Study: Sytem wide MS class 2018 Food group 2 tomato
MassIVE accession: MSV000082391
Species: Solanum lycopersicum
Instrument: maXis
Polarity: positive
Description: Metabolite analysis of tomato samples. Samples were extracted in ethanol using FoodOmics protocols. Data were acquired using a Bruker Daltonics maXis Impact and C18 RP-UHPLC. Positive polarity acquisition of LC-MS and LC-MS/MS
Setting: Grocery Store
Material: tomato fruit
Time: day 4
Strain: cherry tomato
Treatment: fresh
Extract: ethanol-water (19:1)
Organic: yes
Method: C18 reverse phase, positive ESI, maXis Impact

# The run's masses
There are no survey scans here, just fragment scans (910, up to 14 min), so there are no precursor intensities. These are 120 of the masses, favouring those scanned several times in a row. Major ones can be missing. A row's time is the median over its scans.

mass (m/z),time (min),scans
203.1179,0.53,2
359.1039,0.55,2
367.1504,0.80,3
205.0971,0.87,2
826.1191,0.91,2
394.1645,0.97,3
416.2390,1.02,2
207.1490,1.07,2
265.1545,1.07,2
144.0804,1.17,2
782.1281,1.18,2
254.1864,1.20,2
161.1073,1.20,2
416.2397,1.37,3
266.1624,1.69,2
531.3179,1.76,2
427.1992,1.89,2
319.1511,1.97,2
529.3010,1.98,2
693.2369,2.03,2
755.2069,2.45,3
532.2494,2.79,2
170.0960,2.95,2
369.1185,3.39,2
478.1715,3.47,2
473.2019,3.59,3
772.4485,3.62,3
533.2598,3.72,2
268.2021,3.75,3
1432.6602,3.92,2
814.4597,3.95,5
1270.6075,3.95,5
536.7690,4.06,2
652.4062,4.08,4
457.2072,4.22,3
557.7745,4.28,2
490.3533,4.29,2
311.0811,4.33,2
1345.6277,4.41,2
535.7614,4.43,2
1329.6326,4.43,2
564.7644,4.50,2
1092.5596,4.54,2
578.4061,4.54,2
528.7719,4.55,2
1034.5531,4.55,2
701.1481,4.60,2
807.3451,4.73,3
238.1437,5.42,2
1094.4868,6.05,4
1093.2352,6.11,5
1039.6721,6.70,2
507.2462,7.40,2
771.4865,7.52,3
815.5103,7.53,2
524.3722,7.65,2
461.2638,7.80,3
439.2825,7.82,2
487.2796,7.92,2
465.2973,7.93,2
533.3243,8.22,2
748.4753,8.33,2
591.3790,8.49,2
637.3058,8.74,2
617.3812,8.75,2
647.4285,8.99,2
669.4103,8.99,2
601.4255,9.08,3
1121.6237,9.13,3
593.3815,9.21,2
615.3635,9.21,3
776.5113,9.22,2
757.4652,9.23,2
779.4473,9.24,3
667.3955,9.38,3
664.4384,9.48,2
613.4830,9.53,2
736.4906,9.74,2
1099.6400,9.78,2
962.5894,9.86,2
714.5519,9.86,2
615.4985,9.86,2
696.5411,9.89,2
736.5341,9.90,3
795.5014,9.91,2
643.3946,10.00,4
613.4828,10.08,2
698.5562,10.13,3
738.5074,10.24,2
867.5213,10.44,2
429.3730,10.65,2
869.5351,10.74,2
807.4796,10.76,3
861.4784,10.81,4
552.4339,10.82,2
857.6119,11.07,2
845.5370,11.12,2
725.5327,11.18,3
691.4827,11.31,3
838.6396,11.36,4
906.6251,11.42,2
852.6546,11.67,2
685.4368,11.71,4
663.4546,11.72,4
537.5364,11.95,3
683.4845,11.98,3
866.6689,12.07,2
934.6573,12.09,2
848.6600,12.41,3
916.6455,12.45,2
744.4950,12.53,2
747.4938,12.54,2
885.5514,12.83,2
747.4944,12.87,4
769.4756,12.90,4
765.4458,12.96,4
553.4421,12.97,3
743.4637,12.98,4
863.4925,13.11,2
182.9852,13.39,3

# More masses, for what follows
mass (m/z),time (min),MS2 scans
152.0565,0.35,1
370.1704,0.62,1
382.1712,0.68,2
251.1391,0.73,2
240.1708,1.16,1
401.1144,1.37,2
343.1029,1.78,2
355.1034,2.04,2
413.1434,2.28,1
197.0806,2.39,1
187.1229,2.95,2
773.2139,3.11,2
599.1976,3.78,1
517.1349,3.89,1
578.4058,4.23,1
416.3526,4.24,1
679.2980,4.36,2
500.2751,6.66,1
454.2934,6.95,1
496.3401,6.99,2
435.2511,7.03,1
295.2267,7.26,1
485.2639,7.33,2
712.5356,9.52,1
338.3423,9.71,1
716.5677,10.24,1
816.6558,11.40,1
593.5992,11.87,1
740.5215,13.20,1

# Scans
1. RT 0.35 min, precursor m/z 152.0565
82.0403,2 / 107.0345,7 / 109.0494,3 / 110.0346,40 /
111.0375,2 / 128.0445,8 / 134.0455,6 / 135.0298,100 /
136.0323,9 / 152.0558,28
[M+H]+ of guanine (C5H5N5O); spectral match. Nc1nc(O)c2[nH]cnc2n1. (Imidazopyrimidines).
Fragment ions:
  110.0346: C4H4N3O+ loss of CH2N2
  134.0455: C5H4N5+ loss of H2O
  135.0298: C5H3N4O+ loss of NH3
  152.0558: C5H6N5O+ precursor

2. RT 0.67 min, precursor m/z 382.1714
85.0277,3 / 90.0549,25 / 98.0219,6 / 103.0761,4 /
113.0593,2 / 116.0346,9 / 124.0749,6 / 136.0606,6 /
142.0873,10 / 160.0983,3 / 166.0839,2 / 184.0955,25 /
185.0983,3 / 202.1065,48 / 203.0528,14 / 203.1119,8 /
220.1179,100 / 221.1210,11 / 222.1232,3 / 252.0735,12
Tentatively CC(C)(COC1OC(CO)C(O)C(O)C1O)C(O)C(=O)NCCC(=O)O or a related isomer (C15H27NO10, [M+H]+). Estimated probability 0.57. Class: Fatty Acyls.
Fragment ions:
  90.0549: C3H8NO2+
  103.0761: C5H11O2+
  116.0346: C4H6NO3+
  124.0749: C7H10NO+
  136.0606: C4H10NO4+
  202.1065: C9H16NO4+
  220.1179: C9H18NO5+
Candidates for C15H27NO10 [M+H]+, with the chance of each:
  CC(C)(COC1OC(CO)C(O)C(O)C1O)C(O)C(=O)NCCC(=O)O, p=0.24
  not listed, p=0.76

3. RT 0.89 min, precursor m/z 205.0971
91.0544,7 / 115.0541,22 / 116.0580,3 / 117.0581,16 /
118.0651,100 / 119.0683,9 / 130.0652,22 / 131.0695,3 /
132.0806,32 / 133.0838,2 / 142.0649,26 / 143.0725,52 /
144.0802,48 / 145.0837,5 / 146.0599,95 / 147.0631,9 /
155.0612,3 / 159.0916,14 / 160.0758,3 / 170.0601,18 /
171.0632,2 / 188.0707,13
Tryptophan, C11H12N2O2, [M+H]+, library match (level 2). SMILES c1(CC(N)C(=O)O)c[nH]c2ccccc12. Class: Organoheterocyclic compounds > Indoles and derivatives.
Fragment ions:
  91.0544: C7H7+
  115.0541: C9H7+ loss of C2H6N2O2
  117.0581: C8H7N+•
  118.0651: C8H8N+ (piece *c1c[nH]c2ccccc12)
  130.0652: C9H8N+ indolylmethyl (quinolinium)
  132.0806: C9H10N+ (piece *Cc1c[nH]c2ccccc12)
  142.0649: C10H8N+ loss of CH5NO2
  143.0725: C10H9N+•
  144.0802: C10H10N+ loss of CH3NO2
  146.0599: C9H8NO+ loss of C2H5NO
  159.0916: C10H11N2+ tryptophan immonium
  170.0601: C11H8NO+ loss of H2O + NH3
  188.0707: C11H10NO2+ loss of NH3

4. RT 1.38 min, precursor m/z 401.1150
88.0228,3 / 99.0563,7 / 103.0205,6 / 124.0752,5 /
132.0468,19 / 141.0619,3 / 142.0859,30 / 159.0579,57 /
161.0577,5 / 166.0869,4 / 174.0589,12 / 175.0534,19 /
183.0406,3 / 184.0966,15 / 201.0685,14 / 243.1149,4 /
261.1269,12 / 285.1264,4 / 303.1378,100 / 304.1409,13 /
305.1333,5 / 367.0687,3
Tentatively S-acetylphosphopantotheine, CC(=O)SCCNC(=O)CCNC(=O)C(O)C(C)(C)COP(=O)(O)O (C13H25N2O8PS, [M+H]+). Estimated probability 0.69. Class: Carboxylic acids and derivatives.
Fragment ions:
  103.0205: C4H7OS+
  124.0752: C7H10NO+
  132.0468: C5H10NOS+
  142.0859: C7H12NO2+
  159.0579: C6H11N2OS+
  174.0589: C7H12NO2S+
  175.0534: C6H11N2O2S+
  184.0966: C9H14NO3+
  201.0685: C8H13N2O2S+
  243.1149: C12H20O3P+
  261.1269: C11H21N2O3S+
  303.1378: C13H23N2O4S+ loss of H3PO4
Candidates for C13H25N2O8PS [M+H]+, with the chance of each:
  S-acetylphosphopantotheine, CC(=O)SCCNC(=O)CCNC(=O)C(O)C(C)(C)COP(=O)(O)O, p=0.69
  not listed, p=0.31

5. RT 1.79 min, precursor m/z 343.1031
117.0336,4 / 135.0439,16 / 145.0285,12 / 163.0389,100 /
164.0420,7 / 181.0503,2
Tentatively Caffeic acid hexoside, O=C(C=Cc1ccc(O)c(O)c1)OC1OC(CO)C(O)C(O)C1O or a related isomer (C15H18O9, [M+H]+). Estimated probability 0.60. Class: Cinnamic acids and derivatives.
Fragment ions:
  135.0439: C8H7O2+
  145.0285: C9H5O2+
  163.0389: C9H7O3+

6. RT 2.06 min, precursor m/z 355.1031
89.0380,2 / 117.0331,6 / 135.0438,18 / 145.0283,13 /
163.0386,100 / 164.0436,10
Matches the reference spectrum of Chlorogenic Acid. Formula C16H18O9, ion [M+H]+, structure O=C(C=Cc1ccc(O)c(O)c1)OC1CC(O)(C(=O)O)CC(O)C1O. Could also be Cryptochlorogenic acid (O=C(C=Cc1ccc(O)c(O)c1)OC1C(O)CC(O)(C(=O)O)CC1O). (Organooxygen compounds).
Fragment ions:
  89.0380: C7H5+
  117.0331: C8H5O+
  135.0438: C8H7O2+
  145.0283: C9H5O2+
  163.0386: C9H7O3+

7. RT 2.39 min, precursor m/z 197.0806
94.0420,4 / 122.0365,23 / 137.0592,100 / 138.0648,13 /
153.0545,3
Tentatively 4Hydroxy3MEthoxyPhenylPropionic acid, COc1cc(CCC(=O)O)ccc1O or a related isomer (C10H12O4, [M+H]+). Estimated probability 0.60. Class: Phenols.
Fragment ions:
  122.0365: C7H6O2+•
  137.0592: C8H9O2+ loss of C2H4O2
Candidates for C10H12O4 [M+H]+, with the chance of each:
  4Hydroxy3MEthoxyPhenylPropionic acid, COc1cc(CCC(=O)O)ccc1O, p=0.46
  COC(=O)Cc1ccc(O)c(OC)c1, p=0.14
  not listed, p=0.40

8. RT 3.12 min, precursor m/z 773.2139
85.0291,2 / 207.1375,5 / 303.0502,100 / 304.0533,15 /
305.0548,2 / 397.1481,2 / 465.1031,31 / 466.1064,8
Tentatively CC1OC(OCC2OC(Oc3cc(O)c4c(=O)c(OC5OC(CO)C(O)C(O)C5O)c(-c5ccc(O)c(O)c5)oc4c3)C(O)C(O)C2O)C(O)C(O)C1O or a related isomer (C33H40O21, [M+H]+). Estimated probability 0.53. Class: Flavonoids.
Fragment ions:
  207.1375: C13H19O2+
  303.0502: C15H11O7+
  465.1031: C21H21O12+

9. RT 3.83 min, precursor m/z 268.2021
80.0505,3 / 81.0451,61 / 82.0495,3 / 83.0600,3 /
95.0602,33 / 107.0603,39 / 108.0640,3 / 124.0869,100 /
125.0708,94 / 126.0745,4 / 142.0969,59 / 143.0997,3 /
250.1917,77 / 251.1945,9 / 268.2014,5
Tentatively CCCCCCCC(=O)NC(CO)Cc1cnc[nH]1 (C14H25N3O2, [M+H]+). Estimated probability 0.64. Class: Fatty Acyls.
Fragment ions:
  81.0451: C4H5N2+
  95.0602: C5H7N2+
  107.0603: C6H7N2+
  124.0869: C6H10N3+
  125.0708: C6H9N2O+
  142.0969: C6H12N3O+
  250.1917: C14H24N3O+ loss of H2O
  268.2014: C14H26N3O2+ precursor
Candidates for C14H25N3O2 [M+H]+, with the chance of each:
  CCCCCCCC(=O)NC(CO)Cc1cnc[nH]1, p=0.64
  not listed, p=0.36

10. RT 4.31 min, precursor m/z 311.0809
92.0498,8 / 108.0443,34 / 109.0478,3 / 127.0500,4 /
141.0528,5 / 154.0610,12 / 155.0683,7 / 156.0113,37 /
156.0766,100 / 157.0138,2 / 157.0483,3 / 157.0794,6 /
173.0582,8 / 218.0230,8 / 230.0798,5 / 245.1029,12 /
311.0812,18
[M+H]+ of C12H14N4O4S, probably Sulfadimethoxine, COc1cc(NS(=O)(=O)c2ccc(N)cc2)nc(OC)n1. Estimated probability 0.79. Class: Benzene and substituted derivatives.
Fragment ions:
  92.0498: C6H6N+ (piece *c1ccc(N)cc1)
  108.0443: C6H6NO+
  154.0610: C6H8N3O2+ (piece *Nc1cc(OC)nc(OC)n1)
  156.0113: C6H6NO2S+ (piece *S(=O)(=O)c1ccc(N)cc1)
  156.0766: C6H10N3O2+ (piece *Nc1cc(OC)nc(OC)n1)
  218.0230: C6H8N3O4S+ (piece *S(=O)(=O)Nc1cc(OC)nc(OC)n1)
  245.1029: C12H13N4O2+ loss of H2O2S
  311.0812: C12H15N4O4S+ precursor
Candidates for C12H14N4O4S [M+H]+, with the chance of each:
  Sulfadimethoxine, COc1cc(NS(=O)(=O)c2ccc(N)cc2)nc(OC)n1, p=0.79
  sulphamoprine, COc1cc(OC)nc(NS(=O)(=O)c2ccc(N)cc2)n1, p=0.09
  Sulfadoxine, COc1ncnc(NS(=O)(=O)c2ccc(N)cc2)c1OC, p=0.05
  not listed, p=0.07

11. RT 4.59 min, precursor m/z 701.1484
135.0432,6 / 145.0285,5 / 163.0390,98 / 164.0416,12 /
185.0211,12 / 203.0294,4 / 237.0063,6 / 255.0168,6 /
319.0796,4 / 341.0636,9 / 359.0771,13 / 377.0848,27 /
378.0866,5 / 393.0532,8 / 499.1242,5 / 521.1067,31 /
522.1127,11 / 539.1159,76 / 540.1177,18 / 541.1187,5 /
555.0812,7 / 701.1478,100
Tentatively 3,4,5-tricaffeoylquinic acid, O=C(C=Cc1ccc(O)c(O)c1)OC1CC(O)(C(=O)O)CC(OC(=O)C=Cc2ccc(O)c(O)c2)C1OC(=O)C=Cc1ccc(O)c(O)c1 (C34H30O15, [M+Na]+). Estimated probability 0.52. Class: Organooxygen compounds.
Fragment ions:
  135.0432: C8H7O2+
  145.0285: C9H5O2+
  163.0390: C9H7O3+
  185.0211: C9H6NaO3+
  319.0796: C14H16NaO7+
  341.0636: C16H14NaO7+
  359.0771: C18H15O8+
  377.0848: C16H18NaO9+
  499.1242: C25H23O11+
  701.1478: C34H30NaO15+ precursor
Candidates for C34H30O15 [M+Na]+, with the chance of each:
  3,4,5-tricaffeoylquinic acid, O=C(C=Cc1ccc(O)c(O)c1)OC1CC(O)(C(=O)O)CC(OC(=O)C=Cc2ccc(O)c(O)c2)C1OC(=O)C=Cc1ccc(O)c(O)c1, p=0.52
  1,3,5-Tricaffeoylquinic acid, O=C(C=Cc1ccc(O)c(O)c1)OC1CC(OC(=O)C=Cc2ccc(O)c(O)c2)(C(=O)O)CC(OC(=O)C=Cc2ccc(O)c(O)c2)C1O, p=0.11
  O=C(C=Cc1ccc(O)c(O)c1)OC1CC(OC(=O)C=Cc2ccc(O)c(O)c2)(C(=O)O)CC(O)C1OC(=O)C=Cc1ccc(O)c(O)c1, p=0.05
  O=C(C=Cc1ccc(O)c(O)c1)OC1CCC(O)(C(=O)O)C(OC(=O)C=Cc2ccc(O)c(O)c2)C1OC(=O)C=Cc1ccc(O)c(O)c1, p=0.05
  not listed, p=0.27

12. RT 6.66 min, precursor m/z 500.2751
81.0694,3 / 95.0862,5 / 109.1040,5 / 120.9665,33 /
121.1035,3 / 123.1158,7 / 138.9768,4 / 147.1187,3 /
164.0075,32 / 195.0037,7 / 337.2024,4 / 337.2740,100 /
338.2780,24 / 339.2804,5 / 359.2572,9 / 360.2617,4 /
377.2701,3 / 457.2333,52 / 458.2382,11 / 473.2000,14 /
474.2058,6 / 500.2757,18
[M+Na]+ of LPE 18:2, C23H44NO7P. Estimated probability 0.91.
Fragment ions:
  95.0862: C7H11+
  123.1158: C9H15+
  164.0075: C2H8NNaO4P+
  195.0037: C3H9NaO6P+
  337.2740: C21H37O3+
  457.2333: C21H39NaO7P+ loss of C2H5N
  500.2757: C23H44NNaO7P+ precursor

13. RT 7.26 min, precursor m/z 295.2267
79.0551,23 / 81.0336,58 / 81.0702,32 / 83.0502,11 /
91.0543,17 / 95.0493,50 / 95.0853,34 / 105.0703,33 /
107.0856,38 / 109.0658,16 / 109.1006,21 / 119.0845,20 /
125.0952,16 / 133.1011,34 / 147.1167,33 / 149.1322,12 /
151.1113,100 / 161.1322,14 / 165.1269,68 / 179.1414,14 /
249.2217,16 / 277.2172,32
A weak lead: FA 18:3;O, C18H30O3, [M+H]+. Estimated probability 0.70.
Fragment ions:
  79.0551: C6H7+
  81.0336: C5H5O+
  81.0702: C6H9+
  91.0543: C7H7+
  95.0493: C6H7O+
  95.0853: C7H11+
  105.0703: C8H9+
  107.0856: C8H11+
  109.1006: C8H13+
  119.0845: C9H11+
  125.0952: C8H13O+
  133.1011: C10H13+
  147.1167: C11H15+
  149.1322: C11H17+
  151.1113: C10H15O+
  161.1322: C12H17+
  165.1269: C11H17O+
  249.2217: C17H29O+ loss of CH2O2

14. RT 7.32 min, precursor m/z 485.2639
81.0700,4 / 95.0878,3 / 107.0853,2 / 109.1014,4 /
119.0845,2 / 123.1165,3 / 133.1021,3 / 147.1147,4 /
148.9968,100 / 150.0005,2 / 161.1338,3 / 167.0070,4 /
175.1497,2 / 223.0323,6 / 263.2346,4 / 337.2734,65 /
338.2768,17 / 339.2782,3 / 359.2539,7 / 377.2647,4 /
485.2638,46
Tentatively CCCCCC=CCC=CCCCCCCCC(=O)OCC(O)COP(=O)(O)OCC or a related isomer (C23H43O7P, [M+Na]+). Estimated probability 0.52. Class: Glycerophospholipids.
Fragment ions:
  81.0700: C6H9+
  148.9968: C2H7NaO4P+
  263.2346: C16H32NaO+
  337.2734: C21H37O3+
  359.2539: C21H36NaO3+
  377.2647: C21H38NaO4+
  485.2638: C23H43NaO7P+ precursor
Candidates for C23H43O7P [M+Na]+, with the chance of each:
  CCCCCC=CCC=CCCCCCCCC(=O)OCC(O)COP(=O)(O)OCC, p=0.35
  CCCCCC=CCC=CCCCCCCCC(=O)OCC(O)COP(=O)(OC)OC (in silico), p=0.07
  not listed, p=0.58

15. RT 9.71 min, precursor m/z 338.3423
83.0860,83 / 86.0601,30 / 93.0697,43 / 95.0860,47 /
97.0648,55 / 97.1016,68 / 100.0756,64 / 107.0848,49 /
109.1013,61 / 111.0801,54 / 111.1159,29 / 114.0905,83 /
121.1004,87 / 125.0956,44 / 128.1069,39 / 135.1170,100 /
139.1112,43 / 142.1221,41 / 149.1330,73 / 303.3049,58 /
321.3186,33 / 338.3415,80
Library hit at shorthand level: FA 22:1 amide | C22H43NO | [M+H]+. The chain is known only by its carbons and double bonds. Belongs to fatty acid amide.
Fragment ions:
  83.0860: C6H11+
  86.0601: C4H8NO+
  93.0697: C7H9+
  95.0860: C7H11+
  97.0648: C6H9O+
  97.1016: C7H13+
  100.0756: C5H10NO+
  107.0848: C8H11+
  109.1013: C8H13+
  111.0801: C7H11O+
  111.1159: C8H15+
  114.0905: C6H12NO+
  121.1004: C9H13+
  125.0956: C8H13O+
  128.1069: C7H14NO+
  135.1170: C10H15+
  139.1112: C9H15O+
  142.1221: C8H16NO+
  149.1330: C11H17+
  303.3049: C22H39+ loss of H2O + NH3
  338.3415: C22H44NO+ precursor

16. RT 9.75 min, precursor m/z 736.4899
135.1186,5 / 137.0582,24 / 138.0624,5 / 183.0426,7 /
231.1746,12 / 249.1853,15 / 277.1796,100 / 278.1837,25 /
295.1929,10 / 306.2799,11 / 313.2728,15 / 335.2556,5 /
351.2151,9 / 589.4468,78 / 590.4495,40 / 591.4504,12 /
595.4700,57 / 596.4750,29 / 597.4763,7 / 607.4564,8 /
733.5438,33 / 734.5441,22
Lipid: PE 36:6 (C41H70NO8P, [M+H]+).
Fragment ions:
  231.1746: C16H23O+
  249.1853: C16H25O2+
  277.1796: C17H25O3+
  306.2799: C20H36NO+
  313.2728: C19H37O3+
  351.2151: C20H31O5+

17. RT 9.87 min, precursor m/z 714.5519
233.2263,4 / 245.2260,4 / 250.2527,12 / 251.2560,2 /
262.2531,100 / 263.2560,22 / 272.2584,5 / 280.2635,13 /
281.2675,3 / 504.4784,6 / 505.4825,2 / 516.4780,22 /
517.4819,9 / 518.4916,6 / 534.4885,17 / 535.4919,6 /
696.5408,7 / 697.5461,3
A weak lead: HexCer 34:2;O3, C40H75NO9, [M+H]+. Estimated probability 0.53.
Fragment ions:
  250.2527: C17H32N+
  262.2531: C18H32N+
  272.2584: C16H34NO2+
  280.2635: C18H34NO+
  504.4784: C33H62NO2+
  516.4780: C34H62NO2+
  518.4916: C34H64NO2+
  534.4885: C34H64NO3+
  696.5408: C40H74NO8+ loss of H2O

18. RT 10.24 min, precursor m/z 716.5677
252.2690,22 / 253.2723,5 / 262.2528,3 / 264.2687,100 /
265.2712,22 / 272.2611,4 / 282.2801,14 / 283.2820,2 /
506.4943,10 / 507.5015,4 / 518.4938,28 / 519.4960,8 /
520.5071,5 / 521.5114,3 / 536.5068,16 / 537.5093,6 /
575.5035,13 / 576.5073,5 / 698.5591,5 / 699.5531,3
Likely the lipid HexCer 34:1;O3 (C40H77NO9, [M+H]+). Estimated probability 0.71.
Fragment ions:
  252.2690: C17H34N+
  264.2687: C18H34N+
  506.4943: C33H64NO2+
  518.4938: C34H64NO2+
  520.5071: C34H66NO2+
  575.5035: C37H67O4+

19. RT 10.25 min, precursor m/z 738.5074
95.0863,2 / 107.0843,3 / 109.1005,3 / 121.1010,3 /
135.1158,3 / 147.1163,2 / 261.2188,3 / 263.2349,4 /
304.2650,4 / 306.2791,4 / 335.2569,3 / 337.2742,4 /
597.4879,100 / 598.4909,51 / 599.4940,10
[M+H]+ of PE 36:5, C41H72NO8P (rule-based lipid annotation).
Fragment ions:
  597.4879: C39H65O4+

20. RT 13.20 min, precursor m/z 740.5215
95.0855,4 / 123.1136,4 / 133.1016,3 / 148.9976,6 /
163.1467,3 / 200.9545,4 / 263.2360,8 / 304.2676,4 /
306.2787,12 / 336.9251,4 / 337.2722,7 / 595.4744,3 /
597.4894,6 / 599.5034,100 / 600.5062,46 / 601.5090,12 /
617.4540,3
Fragments are those of a phosphatidylethanolamine. Mass fits PE 36:4, C41H74NO8P, as [M+H]+.
Fragment ions:
  263.2360: C18H31O+
  306.2787: C20H36NO+
  337.2722: C21H37O3+
  597.4894: C39H65O4+
  599.5034: C39H67O4+

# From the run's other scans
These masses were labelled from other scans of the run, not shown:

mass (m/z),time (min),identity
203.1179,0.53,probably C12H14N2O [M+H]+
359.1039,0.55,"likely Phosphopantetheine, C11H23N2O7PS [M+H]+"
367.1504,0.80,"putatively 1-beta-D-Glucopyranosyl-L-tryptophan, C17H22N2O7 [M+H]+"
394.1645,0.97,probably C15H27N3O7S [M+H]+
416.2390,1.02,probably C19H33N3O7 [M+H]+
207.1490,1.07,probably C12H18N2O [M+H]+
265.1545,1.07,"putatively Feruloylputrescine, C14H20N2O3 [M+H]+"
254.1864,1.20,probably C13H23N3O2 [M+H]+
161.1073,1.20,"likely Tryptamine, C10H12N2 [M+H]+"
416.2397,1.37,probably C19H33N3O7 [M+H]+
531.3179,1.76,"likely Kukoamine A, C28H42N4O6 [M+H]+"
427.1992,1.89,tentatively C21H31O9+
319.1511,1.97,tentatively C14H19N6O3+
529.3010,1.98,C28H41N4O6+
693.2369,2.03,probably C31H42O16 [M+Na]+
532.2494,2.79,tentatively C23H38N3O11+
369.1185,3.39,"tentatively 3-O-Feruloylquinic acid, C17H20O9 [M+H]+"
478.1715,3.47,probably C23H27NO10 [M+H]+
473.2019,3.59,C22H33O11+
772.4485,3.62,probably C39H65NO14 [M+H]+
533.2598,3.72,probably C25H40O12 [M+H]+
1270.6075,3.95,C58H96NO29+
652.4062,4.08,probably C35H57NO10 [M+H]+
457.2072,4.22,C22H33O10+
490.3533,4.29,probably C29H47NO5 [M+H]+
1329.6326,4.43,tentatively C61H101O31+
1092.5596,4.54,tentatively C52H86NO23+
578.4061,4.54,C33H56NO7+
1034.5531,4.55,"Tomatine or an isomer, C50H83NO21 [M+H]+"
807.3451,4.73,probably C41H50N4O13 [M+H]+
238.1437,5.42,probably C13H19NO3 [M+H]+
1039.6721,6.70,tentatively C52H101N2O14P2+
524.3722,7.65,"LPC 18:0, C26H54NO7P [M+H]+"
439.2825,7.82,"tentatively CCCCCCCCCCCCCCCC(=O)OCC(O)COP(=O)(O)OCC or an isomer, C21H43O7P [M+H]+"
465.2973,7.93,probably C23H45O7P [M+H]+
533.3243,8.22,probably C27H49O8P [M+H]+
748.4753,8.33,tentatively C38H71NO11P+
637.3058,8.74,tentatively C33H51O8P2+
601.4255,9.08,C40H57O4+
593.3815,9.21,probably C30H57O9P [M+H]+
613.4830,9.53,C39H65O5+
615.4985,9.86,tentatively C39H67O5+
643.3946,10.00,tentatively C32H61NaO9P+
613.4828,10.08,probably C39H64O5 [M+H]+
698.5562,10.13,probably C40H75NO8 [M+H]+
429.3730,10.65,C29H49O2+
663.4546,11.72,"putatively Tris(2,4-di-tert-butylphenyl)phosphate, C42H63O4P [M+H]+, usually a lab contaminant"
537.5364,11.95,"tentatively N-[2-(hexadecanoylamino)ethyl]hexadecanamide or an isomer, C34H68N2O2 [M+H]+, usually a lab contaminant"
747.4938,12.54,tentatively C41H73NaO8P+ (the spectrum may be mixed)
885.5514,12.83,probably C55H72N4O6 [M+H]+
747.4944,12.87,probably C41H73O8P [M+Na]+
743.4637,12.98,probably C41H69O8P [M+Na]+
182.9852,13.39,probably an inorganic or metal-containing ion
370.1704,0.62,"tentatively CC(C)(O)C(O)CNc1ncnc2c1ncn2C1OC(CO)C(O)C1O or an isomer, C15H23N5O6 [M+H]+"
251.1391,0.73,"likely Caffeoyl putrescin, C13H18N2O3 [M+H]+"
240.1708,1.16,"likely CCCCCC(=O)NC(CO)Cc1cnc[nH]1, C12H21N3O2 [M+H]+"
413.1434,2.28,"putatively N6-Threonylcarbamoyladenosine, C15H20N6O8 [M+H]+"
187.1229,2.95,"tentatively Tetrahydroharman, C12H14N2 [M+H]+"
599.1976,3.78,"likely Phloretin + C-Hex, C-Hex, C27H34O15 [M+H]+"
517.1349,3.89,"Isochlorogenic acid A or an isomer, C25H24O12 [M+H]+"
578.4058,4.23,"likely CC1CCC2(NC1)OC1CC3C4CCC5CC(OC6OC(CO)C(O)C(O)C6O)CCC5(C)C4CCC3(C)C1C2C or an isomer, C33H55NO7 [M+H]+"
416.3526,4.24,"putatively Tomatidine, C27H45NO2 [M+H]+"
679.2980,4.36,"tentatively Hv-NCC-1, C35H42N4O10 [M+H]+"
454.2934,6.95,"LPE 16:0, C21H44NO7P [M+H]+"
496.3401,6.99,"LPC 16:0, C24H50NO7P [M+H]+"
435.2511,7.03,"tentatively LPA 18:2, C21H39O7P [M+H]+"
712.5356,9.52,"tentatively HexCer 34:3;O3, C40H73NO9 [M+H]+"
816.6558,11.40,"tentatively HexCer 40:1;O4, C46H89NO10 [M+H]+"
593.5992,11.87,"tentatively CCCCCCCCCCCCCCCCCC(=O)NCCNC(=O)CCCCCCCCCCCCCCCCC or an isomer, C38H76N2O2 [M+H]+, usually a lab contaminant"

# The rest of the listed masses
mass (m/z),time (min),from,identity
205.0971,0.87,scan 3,"putatively Tryptophan, C11H12N2O2 [M+H]+"
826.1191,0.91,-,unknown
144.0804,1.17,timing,probably [M+H-NH3]+ of the molecule that gives 161.1073 (likely Tryptamine)
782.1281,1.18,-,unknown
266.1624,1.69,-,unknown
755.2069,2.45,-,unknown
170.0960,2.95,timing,probably [M+H-NH3]+ of the molecule that gives 187.1229 (tentatively Tetrahydroharman)
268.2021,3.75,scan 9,"tentatively CCCCCCCC(=O)NC(CO)Cc1cnc[nH]1, C14H25N3O2 [M+H]+"
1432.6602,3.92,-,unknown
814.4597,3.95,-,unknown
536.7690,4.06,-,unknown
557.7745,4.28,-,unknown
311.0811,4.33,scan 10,"likely Sulfadimethoxine, C12H14N4O4S [M+H]+, often an added standard"
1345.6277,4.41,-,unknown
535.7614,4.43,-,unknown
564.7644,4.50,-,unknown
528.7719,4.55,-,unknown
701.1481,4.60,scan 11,"tentatively 3,4,5-tricaffeoylquinic acid, C34H30O15 [M+Na]+"
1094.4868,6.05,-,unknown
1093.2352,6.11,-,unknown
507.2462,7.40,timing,probably [M+2Na-H]+ of the molecule that gives 485.2639 (tentatively CCCCCC=CCC=CCCCCCCCC(=O)OCC(O)COP(=O)(O)OCC or an isomer)
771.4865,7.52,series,"probably an ethoxylated polymer, in a series with steps of C2H4O"
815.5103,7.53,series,"probably an ethoxylated polymer, in a series with steps of C2H4O"
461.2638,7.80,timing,probably [M+Na]+ of the molecule that gives 439.2825 (tentatively CCCCCCCCCCCCCCCC(=O)OCC(O)COP(=O)(O)OCC or an isomer)
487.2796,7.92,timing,probably [M+Na]+ of the molecule that gives 465.2973 (C23H45O7P)
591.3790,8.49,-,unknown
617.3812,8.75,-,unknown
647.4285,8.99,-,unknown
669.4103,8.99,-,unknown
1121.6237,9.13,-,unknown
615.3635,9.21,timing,probably [M+Na]+ of the molecule that gives 593.3815 (C30H57O9P)
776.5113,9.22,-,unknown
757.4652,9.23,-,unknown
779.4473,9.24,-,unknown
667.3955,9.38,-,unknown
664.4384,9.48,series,"probably an ethoxylated polymer, in a series with steps of C2H4O"
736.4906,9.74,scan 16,"PE 36:6, C41H70NO8P [M+H]+"
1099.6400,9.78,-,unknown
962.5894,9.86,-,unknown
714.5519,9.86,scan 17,"tentatively HexCer 34:2;O3, C40H75NO9 [M+H]+"
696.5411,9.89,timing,probably [M+H-H2O]+ of the molecule that gives 714.5519 (tentatively HexCer 34:2;O3)
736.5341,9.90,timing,probably [M+Na]+ of the molecule that gives 714.5519 (tentatively HexCer 34:2;O3)
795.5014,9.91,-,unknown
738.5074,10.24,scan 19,"PE 36:5, C41H72NO8P [M+H]+"
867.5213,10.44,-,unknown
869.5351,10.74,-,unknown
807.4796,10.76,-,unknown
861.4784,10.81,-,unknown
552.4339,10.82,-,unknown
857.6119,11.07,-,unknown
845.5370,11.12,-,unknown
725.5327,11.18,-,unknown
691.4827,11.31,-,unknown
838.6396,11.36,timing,probably [M+Na]+ of the molecule that gives 816.6558 (tentatively HexCer 40:1;O4)
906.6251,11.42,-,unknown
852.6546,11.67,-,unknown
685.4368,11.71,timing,"probably [M+Na]+ of the molecule that gives 663.4546 (putatively Tris(2,4-di-tert-butylphenyl)phosphate), usually a lab contaminant"
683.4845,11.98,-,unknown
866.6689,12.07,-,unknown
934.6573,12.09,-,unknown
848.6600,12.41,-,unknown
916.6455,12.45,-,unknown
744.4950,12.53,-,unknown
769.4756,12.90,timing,probably [M+2Na-H]+ of the molecule that gives 747.4944 (C41H73O8P)
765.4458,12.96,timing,probably [M+2Na-H]+ of the molecule that gives 743.4637 (C41H69O8P)
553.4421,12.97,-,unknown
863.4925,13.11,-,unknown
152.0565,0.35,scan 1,"putatively guanine, C5H5N5O [M+H]+"
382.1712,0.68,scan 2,"tentatively CC(C)(COC1OC(CO)C(O)C(O)C1O)C(O)C(=O)NCCC(=O)O or an isomer, C15H27NO10 [M+H]+"
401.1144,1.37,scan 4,"tentatively S-acetylphosphopantotheine, C13H25N2O8PS [M+H]+"
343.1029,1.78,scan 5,"tentatively Caffeic acid hexoside or an isomer, C15H18O9 [M+H]+"
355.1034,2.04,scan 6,"putatively Chlorogenic Acid or an isomer, C16H18O9 [M+H]+"
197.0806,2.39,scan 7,"tentatively 4Hydroxy3MEthoxyPhenylPropionic acid or an isomer, C10H12O4 [M+H]+"
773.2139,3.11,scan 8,"tentatively CC1OC(OCC2OC(Oc3cc(O)c4c(=O)c(OC5OC(CO)C(O)C(O)C5O)c(-c5ccc(O)c(O)c5)oc4c3)C(O)C(O)C2O)C(O)C(O)C1O or an isomer, C33H40O21 [M+H]+"
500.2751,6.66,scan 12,"LPE 18:2, C23H44NO7P [M+Na]+"
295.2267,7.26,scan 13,"tentatively FA 18:3;O, C18H30O3 [M+H]+"
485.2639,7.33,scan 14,"tentatively CCCCCC=CCC=CCCCCCCCC(=O)OCC(O)COP(=O)(O)OCC or an isomer, C23H43O7P [M+Na]+"
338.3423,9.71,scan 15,"putatively FA 22:1 amide, C22H43NO [M+H]+, usually a lab contaminant"
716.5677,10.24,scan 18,"likely HexCer 34:1;O3, C40H77NO9 [M+H]+"
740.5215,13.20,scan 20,"PE 36:4, C41H74NO8P [M+H]+"

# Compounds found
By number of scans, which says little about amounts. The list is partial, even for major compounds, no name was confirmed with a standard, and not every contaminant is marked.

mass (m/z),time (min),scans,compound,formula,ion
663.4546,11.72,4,"putatively Tris(2,4-di-tert-butylphenyl)phosphate, usually a lab contaminant",C42H63O4P,[M+H]+
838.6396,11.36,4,tentatively HexCer 40:1;O4,C46H89NO10,probably [M+Na]+
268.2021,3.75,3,tentatively CCCCCCCC(=O)NC(CO)Cc1cnc[nH]1,C14H25N3O2,[M+H]+
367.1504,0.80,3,putatively 1-beta-D-Glucopyranosyl-L-tryptophan,C17H22N2O7,[M+H]+
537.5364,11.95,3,"tentatively N-[2-(hexadecanoylamino)ethyl]hexadecanamide or an isomer, usually a lab contaminant",C34H68N2O2,[M+H]+
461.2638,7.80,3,tentatively CCCCCCCCCCCCCCCC(=O)OCC(O)COP(=O)(O)OCC or an isomer,C21H43O7P,probably [M+Na]+
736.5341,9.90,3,tentatively HexCer 34:2;O3,C40H75NO9,probably [M+Na]+
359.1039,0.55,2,likely Phosphopantetheine,C11H23N2O7PS,[M+H]+
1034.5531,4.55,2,Tomatine or an isomer,C50H83NO21,[M+H]+
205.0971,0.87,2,putatively Tryptophan,C11H12N2O2,[M+H]+
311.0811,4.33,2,"likely Sulfadimethoxine, often an added standard",C12H14N4O4S,[M+H]+
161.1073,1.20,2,likely Tryptamine,C10H12N2,[M+H]+
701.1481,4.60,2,"tentatively 3,4,5-tricaffeoylquinic acid",C34H30O15,[M+Na]+
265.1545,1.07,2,putatively Feruloylputrescine,C14H20N2O3,[M+H]+
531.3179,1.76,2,likely Kukoamine A,C28H42N4O6,[M+H]+
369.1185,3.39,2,tentatively 3-O-Feruloylquinic acid,C17H20O9,[M+H]+
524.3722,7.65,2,LPC 18:0,C26H54NO7P,[M+H]+
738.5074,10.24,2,PE 36:5,C41H72NO8P,[M+H]+
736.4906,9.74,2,PE 36:6,C41H70NO8P,[M+H]+
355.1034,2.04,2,putatively Chlorogenic Acid or an isomer,C16H18O9,[M+H]+
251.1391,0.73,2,likely Caffeoyl putrescin,C13H18N2O3,[M+H]+
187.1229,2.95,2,tentatively Tetrahydroharman,C12H14N2,[M+H]+
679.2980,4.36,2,tentatively Hv-NCC-1,C35H42N4O10,[M+H]+
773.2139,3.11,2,tentatively CC1OC(OCC2OC(Oc3cc(O)c4c(=O)c(OC5OC(CO)C(O)C(O)C5O)c(-c5ccc(O)c(O)c5)oc4c3)C(O)C(O)C2O)C(O)C(O)C1O or an isomer,C33H40O21,[M+H]+
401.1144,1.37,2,tentatively S-acetylphosphopantotheine,C13H25N2O8PS,[M+H]+
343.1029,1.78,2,tentatively Caffeic acid hexoside or an isomer,C15H18O9,[M+H]+
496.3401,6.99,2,LPC 16:0,C24H50NO7P,[M+H]+
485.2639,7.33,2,tentatively CCCCCC=CCC=CCCCCCCCC(=O)OCC(O)COP(=O)(O)OCC or an isomer,C23H43O7P,[M+Na]+
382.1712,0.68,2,tentatively CC(C)(COC1OC(CO)C(O)C(O)C1O)C(O)C(=O)NCCC(=O)O or an isomer,C15H27NO10,[M+H]+
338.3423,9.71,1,"putatively FA 22:1 amide, usually a lab contaminant",C22H43NO,[M+H]+
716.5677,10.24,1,likely HexCer 34:1;O3,C40H77NO9,[M+H]+
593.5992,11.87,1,"tentatively CCCCCCCCCCCCCCCCCC(=O)NCCNC(=O)CCCCCCCCCCCCCCCCC or an isomer, usually a lab contaminant",C38H76N2O2,[M+H]+
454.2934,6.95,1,LPE 16:0,C21H44NO7P,[M+H]+
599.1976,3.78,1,"likely Phloretin + C-Hex, C-Hex",C27H34O15,[M+H]+
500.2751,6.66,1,LPE 18:2,C23H44NO7P,[M+Na]+
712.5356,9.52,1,tentatively HexCer 34:3;O3,C40H73NO9,[M+H]+
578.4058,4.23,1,likely CC1CCC2(NC1)OC1CC3C4CCC5CC(OC6OC(CO)C(O)C(O)C6O)CCC5(C)C4CCC3(C)C1C2C or an isomer,C33H55NO7,[M+H]+
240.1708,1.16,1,likely CCCCCC(=O)NC(CO)Cc1cnc[nH]1,C12H21N3O2,[M+H]+
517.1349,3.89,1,Isochlorogenic acid A or an isomer,C25H24O12,[M+H]+
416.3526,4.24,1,putatively Tomatidine,C27H45NO2,[M+H]+
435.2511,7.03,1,tentatively LPA 18:2,C21H39O7P,[M+H]+
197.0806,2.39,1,tentatively 4Hydroxy3MEthoxyPhenylPropionic acid or an isomer,C10H12O4,[M+H]+
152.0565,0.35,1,putatively guanine,C5H5N5O,[M+H]+
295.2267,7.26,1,tentatively FA 18:3;O,C18H30O3,[M+H]+
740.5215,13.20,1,PE 36:4,C41H74NO8P,[M+H]+
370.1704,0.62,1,tentatively CC(C)(O)C(O)CNc1ncnc2c1ncn2C1OC(CO)C(O)C1O or an isomer,C15H23N5O6,[M+H]+
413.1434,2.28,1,putatively N6-Threonylcarbamoyladenosine,C15H20N6O8,[M+H]+